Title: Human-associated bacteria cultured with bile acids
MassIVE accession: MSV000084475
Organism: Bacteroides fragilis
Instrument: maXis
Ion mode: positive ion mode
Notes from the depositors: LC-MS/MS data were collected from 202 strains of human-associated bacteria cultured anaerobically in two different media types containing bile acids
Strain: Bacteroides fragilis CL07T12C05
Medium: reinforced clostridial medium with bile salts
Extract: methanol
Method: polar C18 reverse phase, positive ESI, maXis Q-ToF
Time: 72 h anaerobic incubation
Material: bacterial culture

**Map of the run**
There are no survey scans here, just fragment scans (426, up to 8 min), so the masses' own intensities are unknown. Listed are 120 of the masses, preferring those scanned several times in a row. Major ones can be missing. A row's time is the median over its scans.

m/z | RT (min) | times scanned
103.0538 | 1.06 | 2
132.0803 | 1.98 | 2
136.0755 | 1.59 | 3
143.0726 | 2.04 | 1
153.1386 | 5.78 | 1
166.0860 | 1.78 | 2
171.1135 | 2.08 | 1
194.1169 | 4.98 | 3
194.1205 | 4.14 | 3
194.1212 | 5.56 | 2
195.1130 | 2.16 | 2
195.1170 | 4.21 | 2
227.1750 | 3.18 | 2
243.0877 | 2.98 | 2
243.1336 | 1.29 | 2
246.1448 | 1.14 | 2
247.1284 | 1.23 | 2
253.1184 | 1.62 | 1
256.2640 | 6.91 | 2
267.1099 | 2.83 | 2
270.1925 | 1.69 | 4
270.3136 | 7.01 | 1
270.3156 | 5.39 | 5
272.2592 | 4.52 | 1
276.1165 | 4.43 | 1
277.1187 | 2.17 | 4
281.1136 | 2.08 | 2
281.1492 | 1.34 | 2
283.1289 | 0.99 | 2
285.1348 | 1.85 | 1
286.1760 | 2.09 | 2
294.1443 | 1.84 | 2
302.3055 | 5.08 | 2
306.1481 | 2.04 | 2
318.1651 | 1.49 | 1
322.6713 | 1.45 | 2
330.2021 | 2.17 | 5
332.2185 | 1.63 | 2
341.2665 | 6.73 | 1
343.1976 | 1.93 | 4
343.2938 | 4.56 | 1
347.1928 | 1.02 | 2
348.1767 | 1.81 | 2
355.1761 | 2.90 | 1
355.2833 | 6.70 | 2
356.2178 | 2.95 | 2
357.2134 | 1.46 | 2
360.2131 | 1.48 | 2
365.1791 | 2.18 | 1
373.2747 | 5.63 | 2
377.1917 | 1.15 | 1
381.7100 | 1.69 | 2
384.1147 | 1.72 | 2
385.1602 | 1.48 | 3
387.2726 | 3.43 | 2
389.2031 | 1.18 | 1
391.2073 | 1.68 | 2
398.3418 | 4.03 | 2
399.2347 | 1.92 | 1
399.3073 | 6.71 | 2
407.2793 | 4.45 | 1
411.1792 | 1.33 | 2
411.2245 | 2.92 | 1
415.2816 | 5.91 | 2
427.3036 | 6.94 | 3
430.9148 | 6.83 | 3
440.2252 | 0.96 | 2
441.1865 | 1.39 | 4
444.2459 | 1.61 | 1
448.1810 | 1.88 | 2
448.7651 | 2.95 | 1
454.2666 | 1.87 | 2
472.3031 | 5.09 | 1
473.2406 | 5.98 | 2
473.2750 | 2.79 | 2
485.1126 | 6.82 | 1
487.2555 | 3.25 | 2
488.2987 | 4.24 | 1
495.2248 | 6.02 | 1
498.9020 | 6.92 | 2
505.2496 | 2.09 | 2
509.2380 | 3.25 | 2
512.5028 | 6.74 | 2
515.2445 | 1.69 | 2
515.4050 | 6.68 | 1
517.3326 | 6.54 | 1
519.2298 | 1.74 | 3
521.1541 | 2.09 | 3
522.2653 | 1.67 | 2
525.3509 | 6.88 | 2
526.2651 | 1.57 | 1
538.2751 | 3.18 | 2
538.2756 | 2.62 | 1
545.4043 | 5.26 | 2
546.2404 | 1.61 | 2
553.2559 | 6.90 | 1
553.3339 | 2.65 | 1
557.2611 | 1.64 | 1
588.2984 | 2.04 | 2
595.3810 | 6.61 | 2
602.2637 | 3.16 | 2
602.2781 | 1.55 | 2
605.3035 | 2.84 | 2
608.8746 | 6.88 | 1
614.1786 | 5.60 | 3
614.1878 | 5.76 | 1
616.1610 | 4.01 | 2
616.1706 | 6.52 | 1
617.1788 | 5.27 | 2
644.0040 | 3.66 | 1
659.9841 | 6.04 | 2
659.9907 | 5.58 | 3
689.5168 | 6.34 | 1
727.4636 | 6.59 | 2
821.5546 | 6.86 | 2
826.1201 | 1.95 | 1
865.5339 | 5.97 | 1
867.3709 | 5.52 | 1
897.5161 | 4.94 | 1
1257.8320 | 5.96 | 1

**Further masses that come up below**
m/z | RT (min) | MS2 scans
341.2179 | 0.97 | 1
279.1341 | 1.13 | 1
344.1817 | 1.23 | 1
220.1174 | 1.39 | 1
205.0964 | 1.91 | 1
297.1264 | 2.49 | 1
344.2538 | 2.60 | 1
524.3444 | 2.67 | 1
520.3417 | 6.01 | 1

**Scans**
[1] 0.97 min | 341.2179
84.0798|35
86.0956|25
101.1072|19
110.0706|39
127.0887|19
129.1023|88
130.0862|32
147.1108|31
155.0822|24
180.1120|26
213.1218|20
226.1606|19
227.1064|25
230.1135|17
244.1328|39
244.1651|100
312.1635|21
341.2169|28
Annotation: [M+H]+ of C16H28N4O4; probably prolylprolyllysine, NCCCCC(NC(=O)C1CCCN1C(=O)C1CCCN1)C(=O)O or a near isomer. A better scan would help confirm this.
Ranked candidates for C16H28N4O4 [M+H]+:
- prolylprolyllysine, NCCCCC(NC(=O)C1CCCN1C(=O)C1CCCN1)C(=O)O, p=0.32
- something else, p=0.68
Assigned peaks:
- m/z 84.0798 C5H10N+
- m/z 86.0956 C5H12N+
- m/z 101.1072 C5H13N2+
- m/z 110.0706 C5H8N3+
- m/z 129.1023 C6H13N2O+
- m/z 130.0862 C6H12NO2+
- m/z 180.1120 C9H14N3O+
- m/z 213.1218 C10H17N2O3+
- m/z 230.1135 C9H16N3O4+
- m/z 244.1328 C15H18NO2+
- m/z 244.1651 C11H22N3O3+ (C5H7NO lost)
- m/z 341.2169 C16H29N4O4+ precursor

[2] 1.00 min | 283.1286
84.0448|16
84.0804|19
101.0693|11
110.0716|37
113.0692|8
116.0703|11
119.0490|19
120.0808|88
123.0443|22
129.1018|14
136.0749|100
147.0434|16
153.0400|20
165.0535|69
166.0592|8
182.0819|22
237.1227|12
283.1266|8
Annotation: Tentatively Thr-Tyr, CC(O)C(N)C(=O)NC(Cc1ccc(O)cc1)C(=O)O or a related isomer (C13H18N2O5, [M+H]+). Likely class: Carboxylic acids and derivatives.
Ranked candidates for C13H18N2O5 [M+H]+:
- Thr-Tyr, CC(O)C(N)C(=O)NC(Cc1ccc(O)cc1)C(=O)O, p=0.40
- something else, p=0.60
Assigned peaks:
- m/z 84.0448 C4H6NO+
- m/z 84.0804 C5H10N+
- m/z 116.0703 C5H10NO2+
- m/z 119.0490 C8H7O+
- m/z 120.0808 C8H10N+
- m/z 123.0443 C7H7O2+
- m/z 129.1018 C6H13N2O+
- m/z 136.0749 C8H10NO+
- m/z 147.0434 C9H7O2+
- m/z 165.0535 C9H9O3+
- m/z 237.1227 C12H17N2O3+ (CH2O2 lost)
- m/z 283.1266 C13H19N2O5+ precursor

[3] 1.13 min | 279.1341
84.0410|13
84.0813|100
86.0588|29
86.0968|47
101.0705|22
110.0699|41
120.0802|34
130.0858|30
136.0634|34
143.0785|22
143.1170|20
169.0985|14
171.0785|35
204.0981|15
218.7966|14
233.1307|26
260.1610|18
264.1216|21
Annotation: [M+H]+ of C14H18N2O4; probably tyrosyl-proline, NC(Cc1ccc(O)cc1)C(=O)N1CCCC1C(=O)O or a near isomer. Likely class: Carboxylic acids and derivatives. A better scan would help confirm this.
Assigned peaks:
- m/z 84.0813 C5H10N+
- m/z 86.0588 C4H8NO+
- m/z 86.0968 C5H12N+
- m/z 101.0705 C4H9N2O+
- m/z 120.0802 C8H10N+
- m/z 130.0858 C6H12NO2+
- m/z 136.0634 C7H8N2O+•
- m/z 143.1170 C7H15N2O+

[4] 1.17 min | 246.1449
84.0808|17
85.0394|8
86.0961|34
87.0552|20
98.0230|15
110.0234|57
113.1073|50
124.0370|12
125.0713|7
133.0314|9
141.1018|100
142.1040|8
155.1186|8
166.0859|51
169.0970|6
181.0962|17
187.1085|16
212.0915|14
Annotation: Tentatively Asn-Leu, CC(C)CC(NC(=O)C(N)CC(N)=O)C(=O)O or a related isomer (C10H19N3O4, [M+H]+). Likely class: Carboxylic acids and derivatives.
Assigned peaks:
- m/z 84.0808 C5H10N+
- m/z 85.0394 C3H5N2O+
- m/z 86.0961 C5H12N+
- m/z 87.0552 C3H7N2O+
- m/z 98.0230 C4H4NO2+
- m/z 110.0234 C5H4NO2+
- m/z 113.1073 C6H13N2+
- m/z 125.0713 C6H9N2O+
- m/z 141.1018 C7H13N2O+
- m/z 166.0859 C9H12NO2+
- m/z 169.0970 C8H13N2O2+ (C2H7NO2 lost)
- m/z 181.0962 C9H13N2O2+

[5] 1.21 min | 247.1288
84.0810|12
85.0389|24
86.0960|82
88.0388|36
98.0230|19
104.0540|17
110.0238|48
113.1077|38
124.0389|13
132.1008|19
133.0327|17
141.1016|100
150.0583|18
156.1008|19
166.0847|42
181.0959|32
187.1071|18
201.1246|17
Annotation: Tentatively aspartylleucine, CC(C)CC(NC(=O)C(N)CC(=O)O)C(=O)O or a related isomer (C10H18N2O5, [M+H]+). Likely class: Carboxylic acids and derivatives.
Assigned peaks:
- m/z 84.0810 C5H10N+
- m/z 85.0389 C3H5N2O+
- m/z 86.0960 C5H12N+
- m/z 88.0388 C3H6NO2+
- m/z 98.0230 C4H4NO2+
- m/z 110.0238 C5H4NO2+
- m/z 113.1077 C6H13N2+
- m/z 124.0389 C6H6NO2+
- m/z 132.1008 C6H14NO2+
- m/z 141.1016 C7H13N2O+
- m/z 156.1008 C8H14NO2+ (C2H5NO3 lost)
- m/z 166.0847 C9H12NO2+
- m/z 181.0959 C9H13N2O2+
- m/z 187.1071 C8H15N2O3+ (C2H4O2 lost)

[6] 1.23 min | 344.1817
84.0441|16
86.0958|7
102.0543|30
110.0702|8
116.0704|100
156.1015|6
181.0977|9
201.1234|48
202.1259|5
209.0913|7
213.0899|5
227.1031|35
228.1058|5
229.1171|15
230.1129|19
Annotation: Tentatively Glu-Val-Pro, CC(C)C(NC(=O)C(N)CCC(=O)O)C(=O)N1CCCC1C(=O)O or a related isomer (C15H25N3O6, [M+H]+). Likely class: Carboxylic acids and derivatives.
Assigned peaks:
- m/z 84.0441 C4H6NO+
- m/z 86.0958 C5H12N+
- m/z 102.0543 C4H8NO2+
- m/z 110.0702 C5H8N3+
- m/z 116.0704 C5H10NO2+
- m/z 156.1015 C8H14NO2+
- m/z 201.1234 C9H17N2O3+
- m/z 209.0913 C10H13N2O3+
- m/z 213.0899 C14H13O2+
- m/z 227.1031 C10H15N2O4+
- m/z 229.1171 C10H17N2O4+
- m/z 230.1129 C9H16N3O4+

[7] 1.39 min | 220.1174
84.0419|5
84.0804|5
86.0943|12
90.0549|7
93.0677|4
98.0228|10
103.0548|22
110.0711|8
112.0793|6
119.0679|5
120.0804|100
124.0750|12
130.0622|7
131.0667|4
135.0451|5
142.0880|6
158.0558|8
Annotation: Tentatively pantothenic acid, CC(C)(CO)C(O)C(=O)NCCC(=O)O or a related isomer (C9H17NO5, [M+H]+). A better scan would help confirm this.
Ranked candidates for C9H17NO5 [M+H]+:
- pantothenic acid, CC(C)(CO)C(O)C(=O)NCCC(=O)O, p=0.35
- something else, p=0.65
Assigned peaks:
- m/z 84.0804 C5H10N+
- m/z 90.0549 C3H8NO2+
- m/z 98.0228 C4H4NO2+
- m/z 103.0548 C8H7+
- m/z 120.0804 C8H10N+
- m/z 124.0750 C7H10NO+

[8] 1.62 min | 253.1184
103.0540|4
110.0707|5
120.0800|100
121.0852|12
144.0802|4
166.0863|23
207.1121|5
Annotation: Tentatively Ser-phe, NC(CO)C(=O)NC(Cc1ccccc1)C(=O)O or a related isomer (C12H16N2O4, [M+H]+). Likely class: Carboxylic acids and derivatives.
Assigned peaks:
- m/z 103.0540 C8H7+
- m/z 120.0800 C8H10N+
- m/z 144.0802 C10H10N+
- m/z 166.0863 C9H12NO2+ (C3H5NO2 lost)
- m/z 207.1121 C11H15N2O2+ (CH2O2 lost)

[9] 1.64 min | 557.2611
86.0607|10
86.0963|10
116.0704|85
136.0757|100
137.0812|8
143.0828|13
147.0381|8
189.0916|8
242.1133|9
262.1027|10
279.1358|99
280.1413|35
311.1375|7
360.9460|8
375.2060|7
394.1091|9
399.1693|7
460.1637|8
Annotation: Tentatively tyrosyl-proline, NC(Cc1ccc(O)cc1)C(=O)N1CCCC1C(=O)O or a related isomer (C14H18N2O4, [2M+H]+). Another ion of the same compound would help confirm this.
Assigned peaks:
- m/z 86.0607 C4H8NO+
- m/z 86.0963 C5H12N+
- m/z 116.0704 C5H10NO2+
- m/z 136.0757 C8H10NO+
- m/z 242.1133 C10H16N3O4+
- m/z 262.1027 C9H16N3O6+
- m/z 311.1375 C18H19N2O3+
- m/z 375.2060 C24H27N2O2+
- m/z 399.1693 C25H23N2O3+

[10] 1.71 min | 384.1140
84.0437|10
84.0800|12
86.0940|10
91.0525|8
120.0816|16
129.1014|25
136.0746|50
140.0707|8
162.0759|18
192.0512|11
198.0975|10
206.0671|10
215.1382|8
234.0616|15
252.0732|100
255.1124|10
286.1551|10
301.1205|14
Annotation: Likely S-N6-succinyladenosine, O=C(O)CC(Nc1ncnc2c1ncn2C1OC(CO)C(O)C1O)C(=O)O (C14H17N5O8, [M+H]+).
Ranked candidates for C14H17N5O8 [M+H]+:
- S-N6-succinyladenosine, O=C(O)CC(Nc1ncnc2c1ncn2C1OC(CO)C(O)C1O)C(=O)O, p=0.76
- something else, p=0.24
Assigned peaks:
- m/z 84.0437 C4H6NO+
- m/z 84.0800 C5H10N+
- m/z 129.1014 C6H13N2O+
- m/z 136.0746 C8H10NO+
- m/z 140.0707 C7H10NO2+
- m/z 192.0512 C7H6N5O2+
- m/z 206.0671 C8H8N5O2+
- m/z 234.0616 C9H8N5O3+

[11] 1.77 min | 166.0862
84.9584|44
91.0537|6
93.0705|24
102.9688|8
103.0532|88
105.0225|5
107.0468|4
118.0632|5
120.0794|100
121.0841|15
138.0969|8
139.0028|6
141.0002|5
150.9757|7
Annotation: Likely Phenylalanine, NC(Cc1ccccc1)C(=O)O (C9H11NO2, [M+H]+). Likely class: Carboxylic acids and derivatives.
Ranked candidates for C9H11NO2 [M+H]+:
- Phenylalanine, NC(Cc1ccccc1)C(=O)O, p=0.88
- something else, p=0.12
Assigned peaks:
- m/z 91.0537 C7H7+ benzyl/tropylium
- m/z 93.0705 C7H9+ (C2H3NO2 lost)
- m/z 103.0532 C8H7+ (CH5NO2 lost)
- m/z 120.0794 C8H10N+ phenylalanine immonium

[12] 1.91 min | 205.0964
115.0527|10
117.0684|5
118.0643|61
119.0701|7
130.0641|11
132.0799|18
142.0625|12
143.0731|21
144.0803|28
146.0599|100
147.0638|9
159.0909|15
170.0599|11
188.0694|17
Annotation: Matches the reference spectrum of Tryptophan. Formula C11H12N2O2, ion [M+H]+, structure NC(Cc1c[nH]c2ccccc12)C(=O)O. Regioisomers cannot be ruled out by MS2. Belongs to Organoheterocyclic compounds > Indoles and derivatives.
Assigned peaks:
- m/z 118.0643 C8H8N+ (C3H5NO2 lost)
- m/z 130.0641 C9H8N+ indolylmethyl (quinolinium)
- m/z 132.0799 C9H10N+ (C2H3NO2 lost)
- m/z 143.0731 C10H9N+•
- m/z 144.0803 C10H10N+ (CH3NO2 lost)
- m/z 146.0599 C9H8NO+ (C2H5NO lost)
- m/z 159.0909 C10H11N2+ tryptophan immonium
- m/z 170.0599 C11H8NO+ (H2O + NH3 lost)
- m/z 188.0694 C11H10NO2+ (NH3 lost)

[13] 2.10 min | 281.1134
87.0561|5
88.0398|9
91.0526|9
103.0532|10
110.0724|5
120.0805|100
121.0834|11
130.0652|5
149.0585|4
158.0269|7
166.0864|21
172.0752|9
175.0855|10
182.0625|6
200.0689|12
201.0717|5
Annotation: Tentative: Asp-Phe (C13H16N2O5, [M+H]+), NC(CC(=O)O)C(O)=NC(Cc1ccccc1)C(=O)O, or a close isomer. (Carboxylic acids and derivatives).
Assigned peaks:
- m/z 88.0398 C3H6NO2+
- m/z 103.0532 C8H7+
- m/z 120.0805 C8H10N+
- m/z 130.0652 C9H8N+
- m/z 149.0585 C9H9O2+
- m/z 166.0864 C9H12NO2+
- m/z 172.0752 C11H10NO+
- m/z 175.0855 C10H11N2O+
- m/z 200.0689 C12H10NO2+

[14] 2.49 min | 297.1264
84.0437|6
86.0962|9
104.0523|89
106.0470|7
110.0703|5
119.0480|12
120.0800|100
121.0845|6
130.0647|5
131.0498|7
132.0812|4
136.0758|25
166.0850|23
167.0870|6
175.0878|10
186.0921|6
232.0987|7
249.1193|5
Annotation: [M+H]+ of C14H20N2O3S; probably H-Met-Phe-OH, CSCCC(N)C(=O)NC(Cc1ccccc1)C(=O)O or a near isomer. Likely class: Carboxylic acids and derivatives.
Ranked candidates for C14H20N2O3S [M+H]+:
- H-Met-Phe-OH, CSCCC(N)C(=O)NC(Cc1ccccc1)C(=O)O, p=0.47
- something else, p=0.53
Assigned peaks:
- m/z 84.0437 C4H6NO+
- m/z 86.0962 C5H12N+
- m/z 104.0523 C4H10NS+
- m/z 119.0480 C8H7O+
- m/z 120.0800 C8H10N+
- m/z 130.0647 C9H8N+
- m/z 132.0812 C9H10N+
- m/z 136.0758 C8H10NO+
- m/z 166.0850 C9H12NO2+
- m/z 232.0987 C10H18NO3S+ (C4H3N lost)

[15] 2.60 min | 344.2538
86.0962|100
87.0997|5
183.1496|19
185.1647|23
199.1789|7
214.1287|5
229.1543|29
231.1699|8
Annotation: Tentatively Leu-Val-Ile, CCC(C)C(NC(=O)C(NC(=O)C(N)CC(C)C)C(C)C)C(=O)O or a related isomer (C17H33N3O4, [M+H]+).
Assigned peaks:
- m/z 86.0962 C5H12N+
- m/z 185.1647 C10H21N2O+
- m/z 199.1789 C11H23N2O+
- m/z 229.1543 C11H21N2O3+
- m/z 231.1699 C11H23N2O3+

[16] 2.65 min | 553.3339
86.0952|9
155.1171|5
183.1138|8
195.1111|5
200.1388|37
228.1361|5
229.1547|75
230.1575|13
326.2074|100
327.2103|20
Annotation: Tentatively CCC(C)C(NC(=O)C(N)CC(N)=O)C(=O)N1CCCC1C(=O)N1CCCC1C(=O)NC(CC(C)C)C(=O)O or a related isomer (C26H44N6O7, [M+H]+). Likely class: Polypeptides.
Assigned peaks:
- m/z 86.0952 C5H12N+
- m/z 155.1171 C8H15N2O+
- m/z 200.1388 C9H18N3O2+
- m/z 229.1547 C11H21N2O3+

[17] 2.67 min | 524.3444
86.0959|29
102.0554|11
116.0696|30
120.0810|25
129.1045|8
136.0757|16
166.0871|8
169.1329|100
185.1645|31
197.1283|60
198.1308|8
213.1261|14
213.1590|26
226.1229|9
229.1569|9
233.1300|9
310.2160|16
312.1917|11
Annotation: Tentatively CC(C)CC(NC(=O)C(N)C(C)C)C(=O)N1CCCC1C(=O)NC(C(=O)N1CCCC1C(=O)O)C(C)C or a related isomer (C26H45N5O6, [M+H]+). Likely class: Polypeptides.
Ranked candidates for C26H45N5O6 [M+H]+:
- CC(C)CC(NC(=O)C(N)C(C)C)C(=O)N1CCCC1C(=O)NC(C(=O)N1CCCC1C(=O)O)C(C)C, p=0.45
- CCC(C)C(NC(=O)C(N)C(C)C)C(=O)N1CCCC1C(=O)NC(C(=O)N1CCCC1C(=O)O)C(C)C (in silico), p=0.05
- something else, p=0.50
Assigned peaks:
- m/z 86.0959 C5H12N+
- m/z 102.0554 C4H8NO2+
- m/z 116.0696 C5H10NO2+
- m/z 120.0810 C8H10N+
- m/z 136.0757 C8H10NO+
- m/z 169.1329 C9H17N2O+
- m/z 185.1645 C10H21N2O+
- m/z 197.1283 C10H17N2O2+
- m/z 213.1261 C15H17O+
- m/z 213.1590 C11H21N2O2+
- m/z 226.1229 C15H16NO+
- m/z 229.1569 C16H21O+
- m/z 312.1917 C15H26N3O4+

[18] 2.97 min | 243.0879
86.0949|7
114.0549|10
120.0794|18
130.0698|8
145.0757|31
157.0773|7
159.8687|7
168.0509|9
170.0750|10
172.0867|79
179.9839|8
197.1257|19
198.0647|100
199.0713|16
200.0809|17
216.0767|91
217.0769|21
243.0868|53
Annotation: Likely lumichrome, Cc1cc2nc3[nH]c(=O)[nH]c(=O)c3nc2cc1C (C12H10N4O2, [M+H]+). Likely class: Pteridines and derivatives.
Ranked candidates for C12H10N4O2 [M+H]+:
- lumichrome, Cc1cc2nc3[nH]c(=O)[nH]c(=O)c3nc2cc1C, p=0.84
- something else, p=0.16
Assigned peaks:
- m/z 145.0757 C9H9N2+ (C3H2N2O2 lost)
- m/z 172.0867 C10H10N3+ (C2HNO2 lost)
- m/z 198.0647 C11H8N3O+ (CH3NO lost)
- m/z 200.0809 C11H10N3O+ (HNCO lost)
- m/z 216.0767 C11H10N3O2+ (HCN lost)
- m/z 243.0868 C12H11N4O2+ precursor

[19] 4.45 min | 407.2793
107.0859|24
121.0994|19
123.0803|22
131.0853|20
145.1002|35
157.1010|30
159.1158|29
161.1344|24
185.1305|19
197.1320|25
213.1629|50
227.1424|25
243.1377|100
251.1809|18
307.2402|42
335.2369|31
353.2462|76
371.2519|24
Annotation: [M+H]+ of C24H38O5. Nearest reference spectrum 3-alpha-7-beta-12-keto, CC(CCC(=O)O)C1CCC2C3C(O)CC4CC(O)CCC4(C)C3CC(=O)C12C; the fit is partial, so an isomer is as likely. Compound class: Lipids and lipid-like molecules / Steroids and steroid derivatives.
Assigned peaks:
- m/z 107.0859 C8H11+
- m/z 123.0803 C8H11O+
- m/z 131.0853 C10H11+
- m/z 145.1002 C11H13+
- m/z 157.1010 C12H13+
- m/z 159.1158 C12H15+
- m/z 197.1320 C15H17+
- m/z 213.1629 C16H21+
- m/z 307.2402 C23H31+
- m/z 335.2369 C24H31O+
- m/z 353.2462 C24H33O2+ (3 H2O lost)

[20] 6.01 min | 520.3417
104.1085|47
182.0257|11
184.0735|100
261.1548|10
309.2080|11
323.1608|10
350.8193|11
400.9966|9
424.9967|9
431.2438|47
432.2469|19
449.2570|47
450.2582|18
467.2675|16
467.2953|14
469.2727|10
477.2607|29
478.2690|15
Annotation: Tentatively the lipid LPC 18:2 (C26H50NO7P, [M+H]+).

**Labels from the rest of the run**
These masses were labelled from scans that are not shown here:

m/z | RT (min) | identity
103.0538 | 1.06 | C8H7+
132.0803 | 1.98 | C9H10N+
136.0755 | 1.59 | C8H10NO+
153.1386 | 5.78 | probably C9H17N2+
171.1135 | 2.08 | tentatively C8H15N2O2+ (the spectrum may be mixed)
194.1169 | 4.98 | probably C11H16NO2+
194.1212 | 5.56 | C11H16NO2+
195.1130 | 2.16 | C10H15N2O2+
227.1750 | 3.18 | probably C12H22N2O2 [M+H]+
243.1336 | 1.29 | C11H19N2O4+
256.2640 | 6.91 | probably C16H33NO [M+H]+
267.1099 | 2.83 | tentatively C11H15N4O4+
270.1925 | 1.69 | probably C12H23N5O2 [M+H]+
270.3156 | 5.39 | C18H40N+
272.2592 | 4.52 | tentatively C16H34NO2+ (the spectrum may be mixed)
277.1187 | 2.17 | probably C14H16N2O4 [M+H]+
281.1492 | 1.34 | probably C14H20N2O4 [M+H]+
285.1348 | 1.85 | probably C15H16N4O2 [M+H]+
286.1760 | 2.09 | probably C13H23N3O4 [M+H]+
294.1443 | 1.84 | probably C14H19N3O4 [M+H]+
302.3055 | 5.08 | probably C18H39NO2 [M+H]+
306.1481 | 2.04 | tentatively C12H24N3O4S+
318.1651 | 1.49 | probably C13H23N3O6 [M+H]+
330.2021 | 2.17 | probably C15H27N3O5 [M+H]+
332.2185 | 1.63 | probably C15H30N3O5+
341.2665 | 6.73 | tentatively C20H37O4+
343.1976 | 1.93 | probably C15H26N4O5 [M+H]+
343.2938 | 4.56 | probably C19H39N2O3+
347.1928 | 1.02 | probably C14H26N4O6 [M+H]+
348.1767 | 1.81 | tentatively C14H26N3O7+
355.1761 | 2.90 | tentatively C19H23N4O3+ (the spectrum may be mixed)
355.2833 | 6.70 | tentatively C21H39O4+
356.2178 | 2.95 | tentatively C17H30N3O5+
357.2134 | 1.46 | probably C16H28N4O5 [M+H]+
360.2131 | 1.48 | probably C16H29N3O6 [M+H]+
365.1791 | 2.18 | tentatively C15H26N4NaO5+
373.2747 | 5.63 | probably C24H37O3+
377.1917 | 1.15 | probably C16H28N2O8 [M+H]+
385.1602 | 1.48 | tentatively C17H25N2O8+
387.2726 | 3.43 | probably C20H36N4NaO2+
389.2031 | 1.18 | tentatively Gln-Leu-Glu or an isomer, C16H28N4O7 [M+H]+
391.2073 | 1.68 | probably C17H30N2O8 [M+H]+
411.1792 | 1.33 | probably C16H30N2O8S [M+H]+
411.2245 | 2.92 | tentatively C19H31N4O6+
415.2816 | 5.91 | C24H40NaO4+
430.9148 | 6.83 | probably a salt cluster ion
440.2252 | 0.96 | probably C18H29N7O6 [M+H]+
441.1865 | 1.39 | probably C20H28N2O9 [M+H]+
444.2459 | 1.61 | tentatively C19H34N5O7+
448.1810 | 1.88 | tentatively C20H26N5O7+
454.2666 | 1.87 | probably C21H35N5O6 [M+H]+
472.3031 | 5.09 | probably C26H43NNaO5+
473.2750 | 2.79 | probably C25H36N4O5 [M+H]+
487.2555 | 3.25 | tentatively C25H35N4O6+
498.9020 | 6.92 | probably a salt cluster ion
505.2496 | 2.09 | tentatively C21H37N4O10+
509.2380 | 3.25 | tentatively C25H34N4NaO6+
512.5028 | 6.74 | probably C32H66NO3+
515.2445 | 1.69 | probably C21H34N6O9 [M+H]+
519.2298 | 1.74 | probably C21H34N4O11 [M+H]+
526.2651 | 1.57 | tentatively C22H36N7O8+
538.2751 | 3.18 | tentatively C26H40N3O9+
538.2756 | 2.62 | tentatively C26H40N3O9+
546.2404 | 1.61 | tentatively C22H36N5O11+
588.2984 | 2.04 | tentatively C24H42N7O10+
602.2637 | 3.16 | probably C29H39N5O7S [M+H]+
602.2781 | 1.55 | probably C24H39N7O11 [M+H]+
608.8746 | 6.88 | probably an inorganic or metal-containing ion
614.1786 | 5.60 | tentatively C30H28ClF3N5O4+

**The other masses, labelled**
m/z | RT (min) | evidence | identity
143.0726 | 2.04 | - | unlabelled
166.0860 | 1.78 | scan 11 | likely Phenylalanine, C9H11NO2 [M+H]+
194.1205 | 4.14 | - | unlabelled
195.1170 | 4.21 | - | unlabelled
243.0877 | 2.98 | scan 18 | likely lumichrome, C12H10N4O2 [M+H]+
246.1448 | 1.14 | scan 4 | tentatively Asn-Leu or an isomer, C10H19N3O4 [M+H]+
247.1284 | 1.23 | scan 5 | tentatively aspartylleucine or an isomer, C10H18N2O5 [M+H]+
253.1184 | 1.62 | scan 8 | tentatively Ser-phe or an isomer, C12H16N2O4 [M+H]+
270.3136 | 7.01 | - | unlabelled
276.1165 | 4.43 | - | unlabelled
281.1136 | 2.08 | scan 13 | tentatively Asp-Phe or an isomer, C13H16N2O5 [M+H]+
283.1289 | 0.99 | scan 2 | tentatively Thr-Tyr or an isomer, C13H18N2O5 [M+H]+
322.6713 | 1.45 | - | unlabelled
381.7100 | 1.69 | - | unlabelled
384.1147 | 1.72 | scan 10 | likely S-N6-succinyladenosine, C14H17N5O8 [M+H]+
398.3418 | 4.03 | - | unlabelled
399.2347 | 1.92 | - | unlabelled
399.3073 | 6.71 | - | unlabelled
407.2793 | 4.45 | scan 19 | tentatively 3-alpha-7-beta-12-keto or an isomer, C24H38O5 [M+H]+
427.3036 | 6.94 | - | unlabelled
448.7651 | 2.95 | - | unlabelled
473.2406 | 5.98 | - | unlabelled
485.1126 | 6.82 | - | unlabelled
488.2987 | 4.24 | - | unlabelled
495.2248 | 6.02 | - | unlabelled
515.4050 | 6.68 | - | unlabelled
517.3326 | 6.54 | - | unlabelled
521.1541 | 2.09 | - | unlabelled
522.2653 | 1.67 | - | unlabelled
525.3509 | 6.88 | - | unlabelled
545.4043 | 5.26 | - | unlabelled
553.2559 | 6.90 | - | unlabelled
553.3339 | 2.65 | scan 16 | tentatively CCC(C)C(NC(=O)C(N)CC(N)=O)C(=O)N1CCCC1C(=O)N1CCCC1C(=O)NC(CC(C)C)C(=O)O or an isomer, C26H44N6O7 [M+H]+
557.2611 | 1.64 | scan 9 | tentatively tyrosyl-proline or an isomer, C14H18N2O4 [2M+H]+
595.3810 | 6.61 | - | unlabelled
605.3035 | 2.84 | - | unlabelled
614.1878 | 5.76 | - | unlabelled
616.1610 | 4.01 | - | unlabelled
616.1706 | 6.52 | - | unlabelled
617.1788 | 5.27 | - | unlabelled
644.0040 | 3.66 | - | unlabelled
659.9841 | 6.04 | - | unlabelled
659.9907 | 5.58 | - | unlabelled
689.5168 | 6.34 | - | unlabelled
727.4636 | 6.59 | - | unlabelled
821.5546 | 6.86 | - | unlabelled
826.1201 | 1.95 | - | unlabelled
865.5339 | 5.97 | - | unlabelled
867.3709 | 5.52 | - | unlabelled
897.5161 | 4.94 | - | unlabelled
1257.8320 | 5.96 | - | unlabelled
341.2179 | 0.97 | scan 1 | likely prolylprolyllysine or an isomer, C16H28N4O4 [M+H]+
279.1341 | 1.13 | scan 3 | likely tyrosyl-proline or an isomer, C14H18N2O4 [M+H]+
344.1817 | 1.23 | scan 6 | tentatively Glu-Val-Pro or an isomer, C15H25N3O6 [M+H]+
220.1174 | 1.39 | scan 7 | tentatively pantothenic acid or an isomer, C9H17NO5 [M+H]+
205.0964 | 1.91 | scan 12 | putatively Tryptophan, C11H12N2O2 [M+H]+
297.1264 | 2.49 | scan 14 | likely H-Met-Phe-OH or an isomer, C14H20N2O3S [M+H]+
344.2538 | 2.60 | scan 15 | tentatively Leu-Val-Ile or an isomer, C17H33N3O4 [M+H]+
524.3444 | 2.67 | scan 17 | tentatively CC(C)CC(NC(=O)C(N)C(C)C)C(=O)N1CCCC1C(=O)NC(C(=O)N1CCCC1C(=O)O)C(C)C or an isomer, C26H45N5O6 [M+H]+
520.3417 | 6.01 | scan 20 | tentatively LPC 18:2, C26H50NO7P [M+H]+

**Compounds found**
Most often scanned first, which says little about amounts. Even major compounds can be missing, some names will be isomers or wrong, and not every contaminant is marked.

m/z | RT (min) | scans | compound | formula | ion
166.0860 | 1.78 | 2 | likely Phenylalanine | C9H11NO2 | [M+H]+
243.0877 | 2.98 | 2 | likely lumichrome | C12H10N4O2 | [M+H]+
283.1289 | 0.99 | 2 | tentatively Thr-Tyr or an isomer | C13H18N2O5 | [M+H]+
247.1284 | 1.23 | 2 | tentatively aspartylleucine or an isomer | C10H18N2O5 | [M+H]+
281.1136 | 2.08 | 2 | tentatively Asp-Phe or an isomer | C13H16N2O5 | [M+H]+
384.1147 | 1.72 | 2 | likely S-N6-succinyladenosine | C14H17N5O8 | [M+H]+
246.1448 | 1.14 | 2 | tentatively Asn-Leu or an isomer | C10H19N3O4 | [M+H]+
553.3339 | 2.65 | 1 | tentatively CCC(C)C(NC(=O)C(N)CC(N)=O)C(=O)N1CCCC1C(=O)N1CCCC1C(=O)NC(CC(C)C)C(=O)O or an isomer | C26H44N6O7 | [M+H]+
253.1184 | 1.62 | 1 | tentatively Ser-phe or an isomer | C12H16N2O4 | [M+H]+
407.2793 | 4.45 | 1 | tentatively 3-alpha-7-beta-12-keto or an isomer | C24H38O5 | [M+H]+
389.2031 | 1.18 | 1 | tentatively Gln-Leu-Glu or an isomer | C16H28N4O7 | [M+H]+
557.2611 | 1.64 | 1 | tentatively tyrosyl-proline or an isomer | C14H18N2O4 | [2M+H]+
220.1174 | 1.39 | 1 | tentatively pantothenic acid or an isomer | C9H17NO5 | [M+H]+
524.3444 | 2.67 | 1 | tentatively CC(C)CC(NC(=O)C(N)C(C)C)C(=O)N1CCCC1C(=O)NC(C(=O)N1CCCC1C(=O)O)C(C)C or an isomer | C26H45N5O6 | [M+H]+
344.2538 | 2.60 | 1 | tentatively Leu-Val-Ile or an isomer | C17H33N3O4 | [M+H]+
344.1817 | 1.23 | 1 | tentatively Glu-Val-Pro or an isomer | C15H25N3O6 | [M+H]+
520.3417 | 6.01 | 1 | tentatively LPC 18:2 | C26H50NO7P | [M+H]+
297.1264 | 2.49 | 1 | likely H-Met-Phe-OH or an isomer | C14H20N2O3S | [M+H]+
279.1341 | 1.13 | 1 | likely tyrosyl-proline or an isomer | C14H18N2O4 | [M+H]+
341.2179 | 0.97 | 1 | likely prolylprolyllysine or an isomer | C16H28N4O4 | [M+H]+
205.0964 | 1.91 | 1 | putatively Tryptophan | C11H12N2O2 | [M+H]+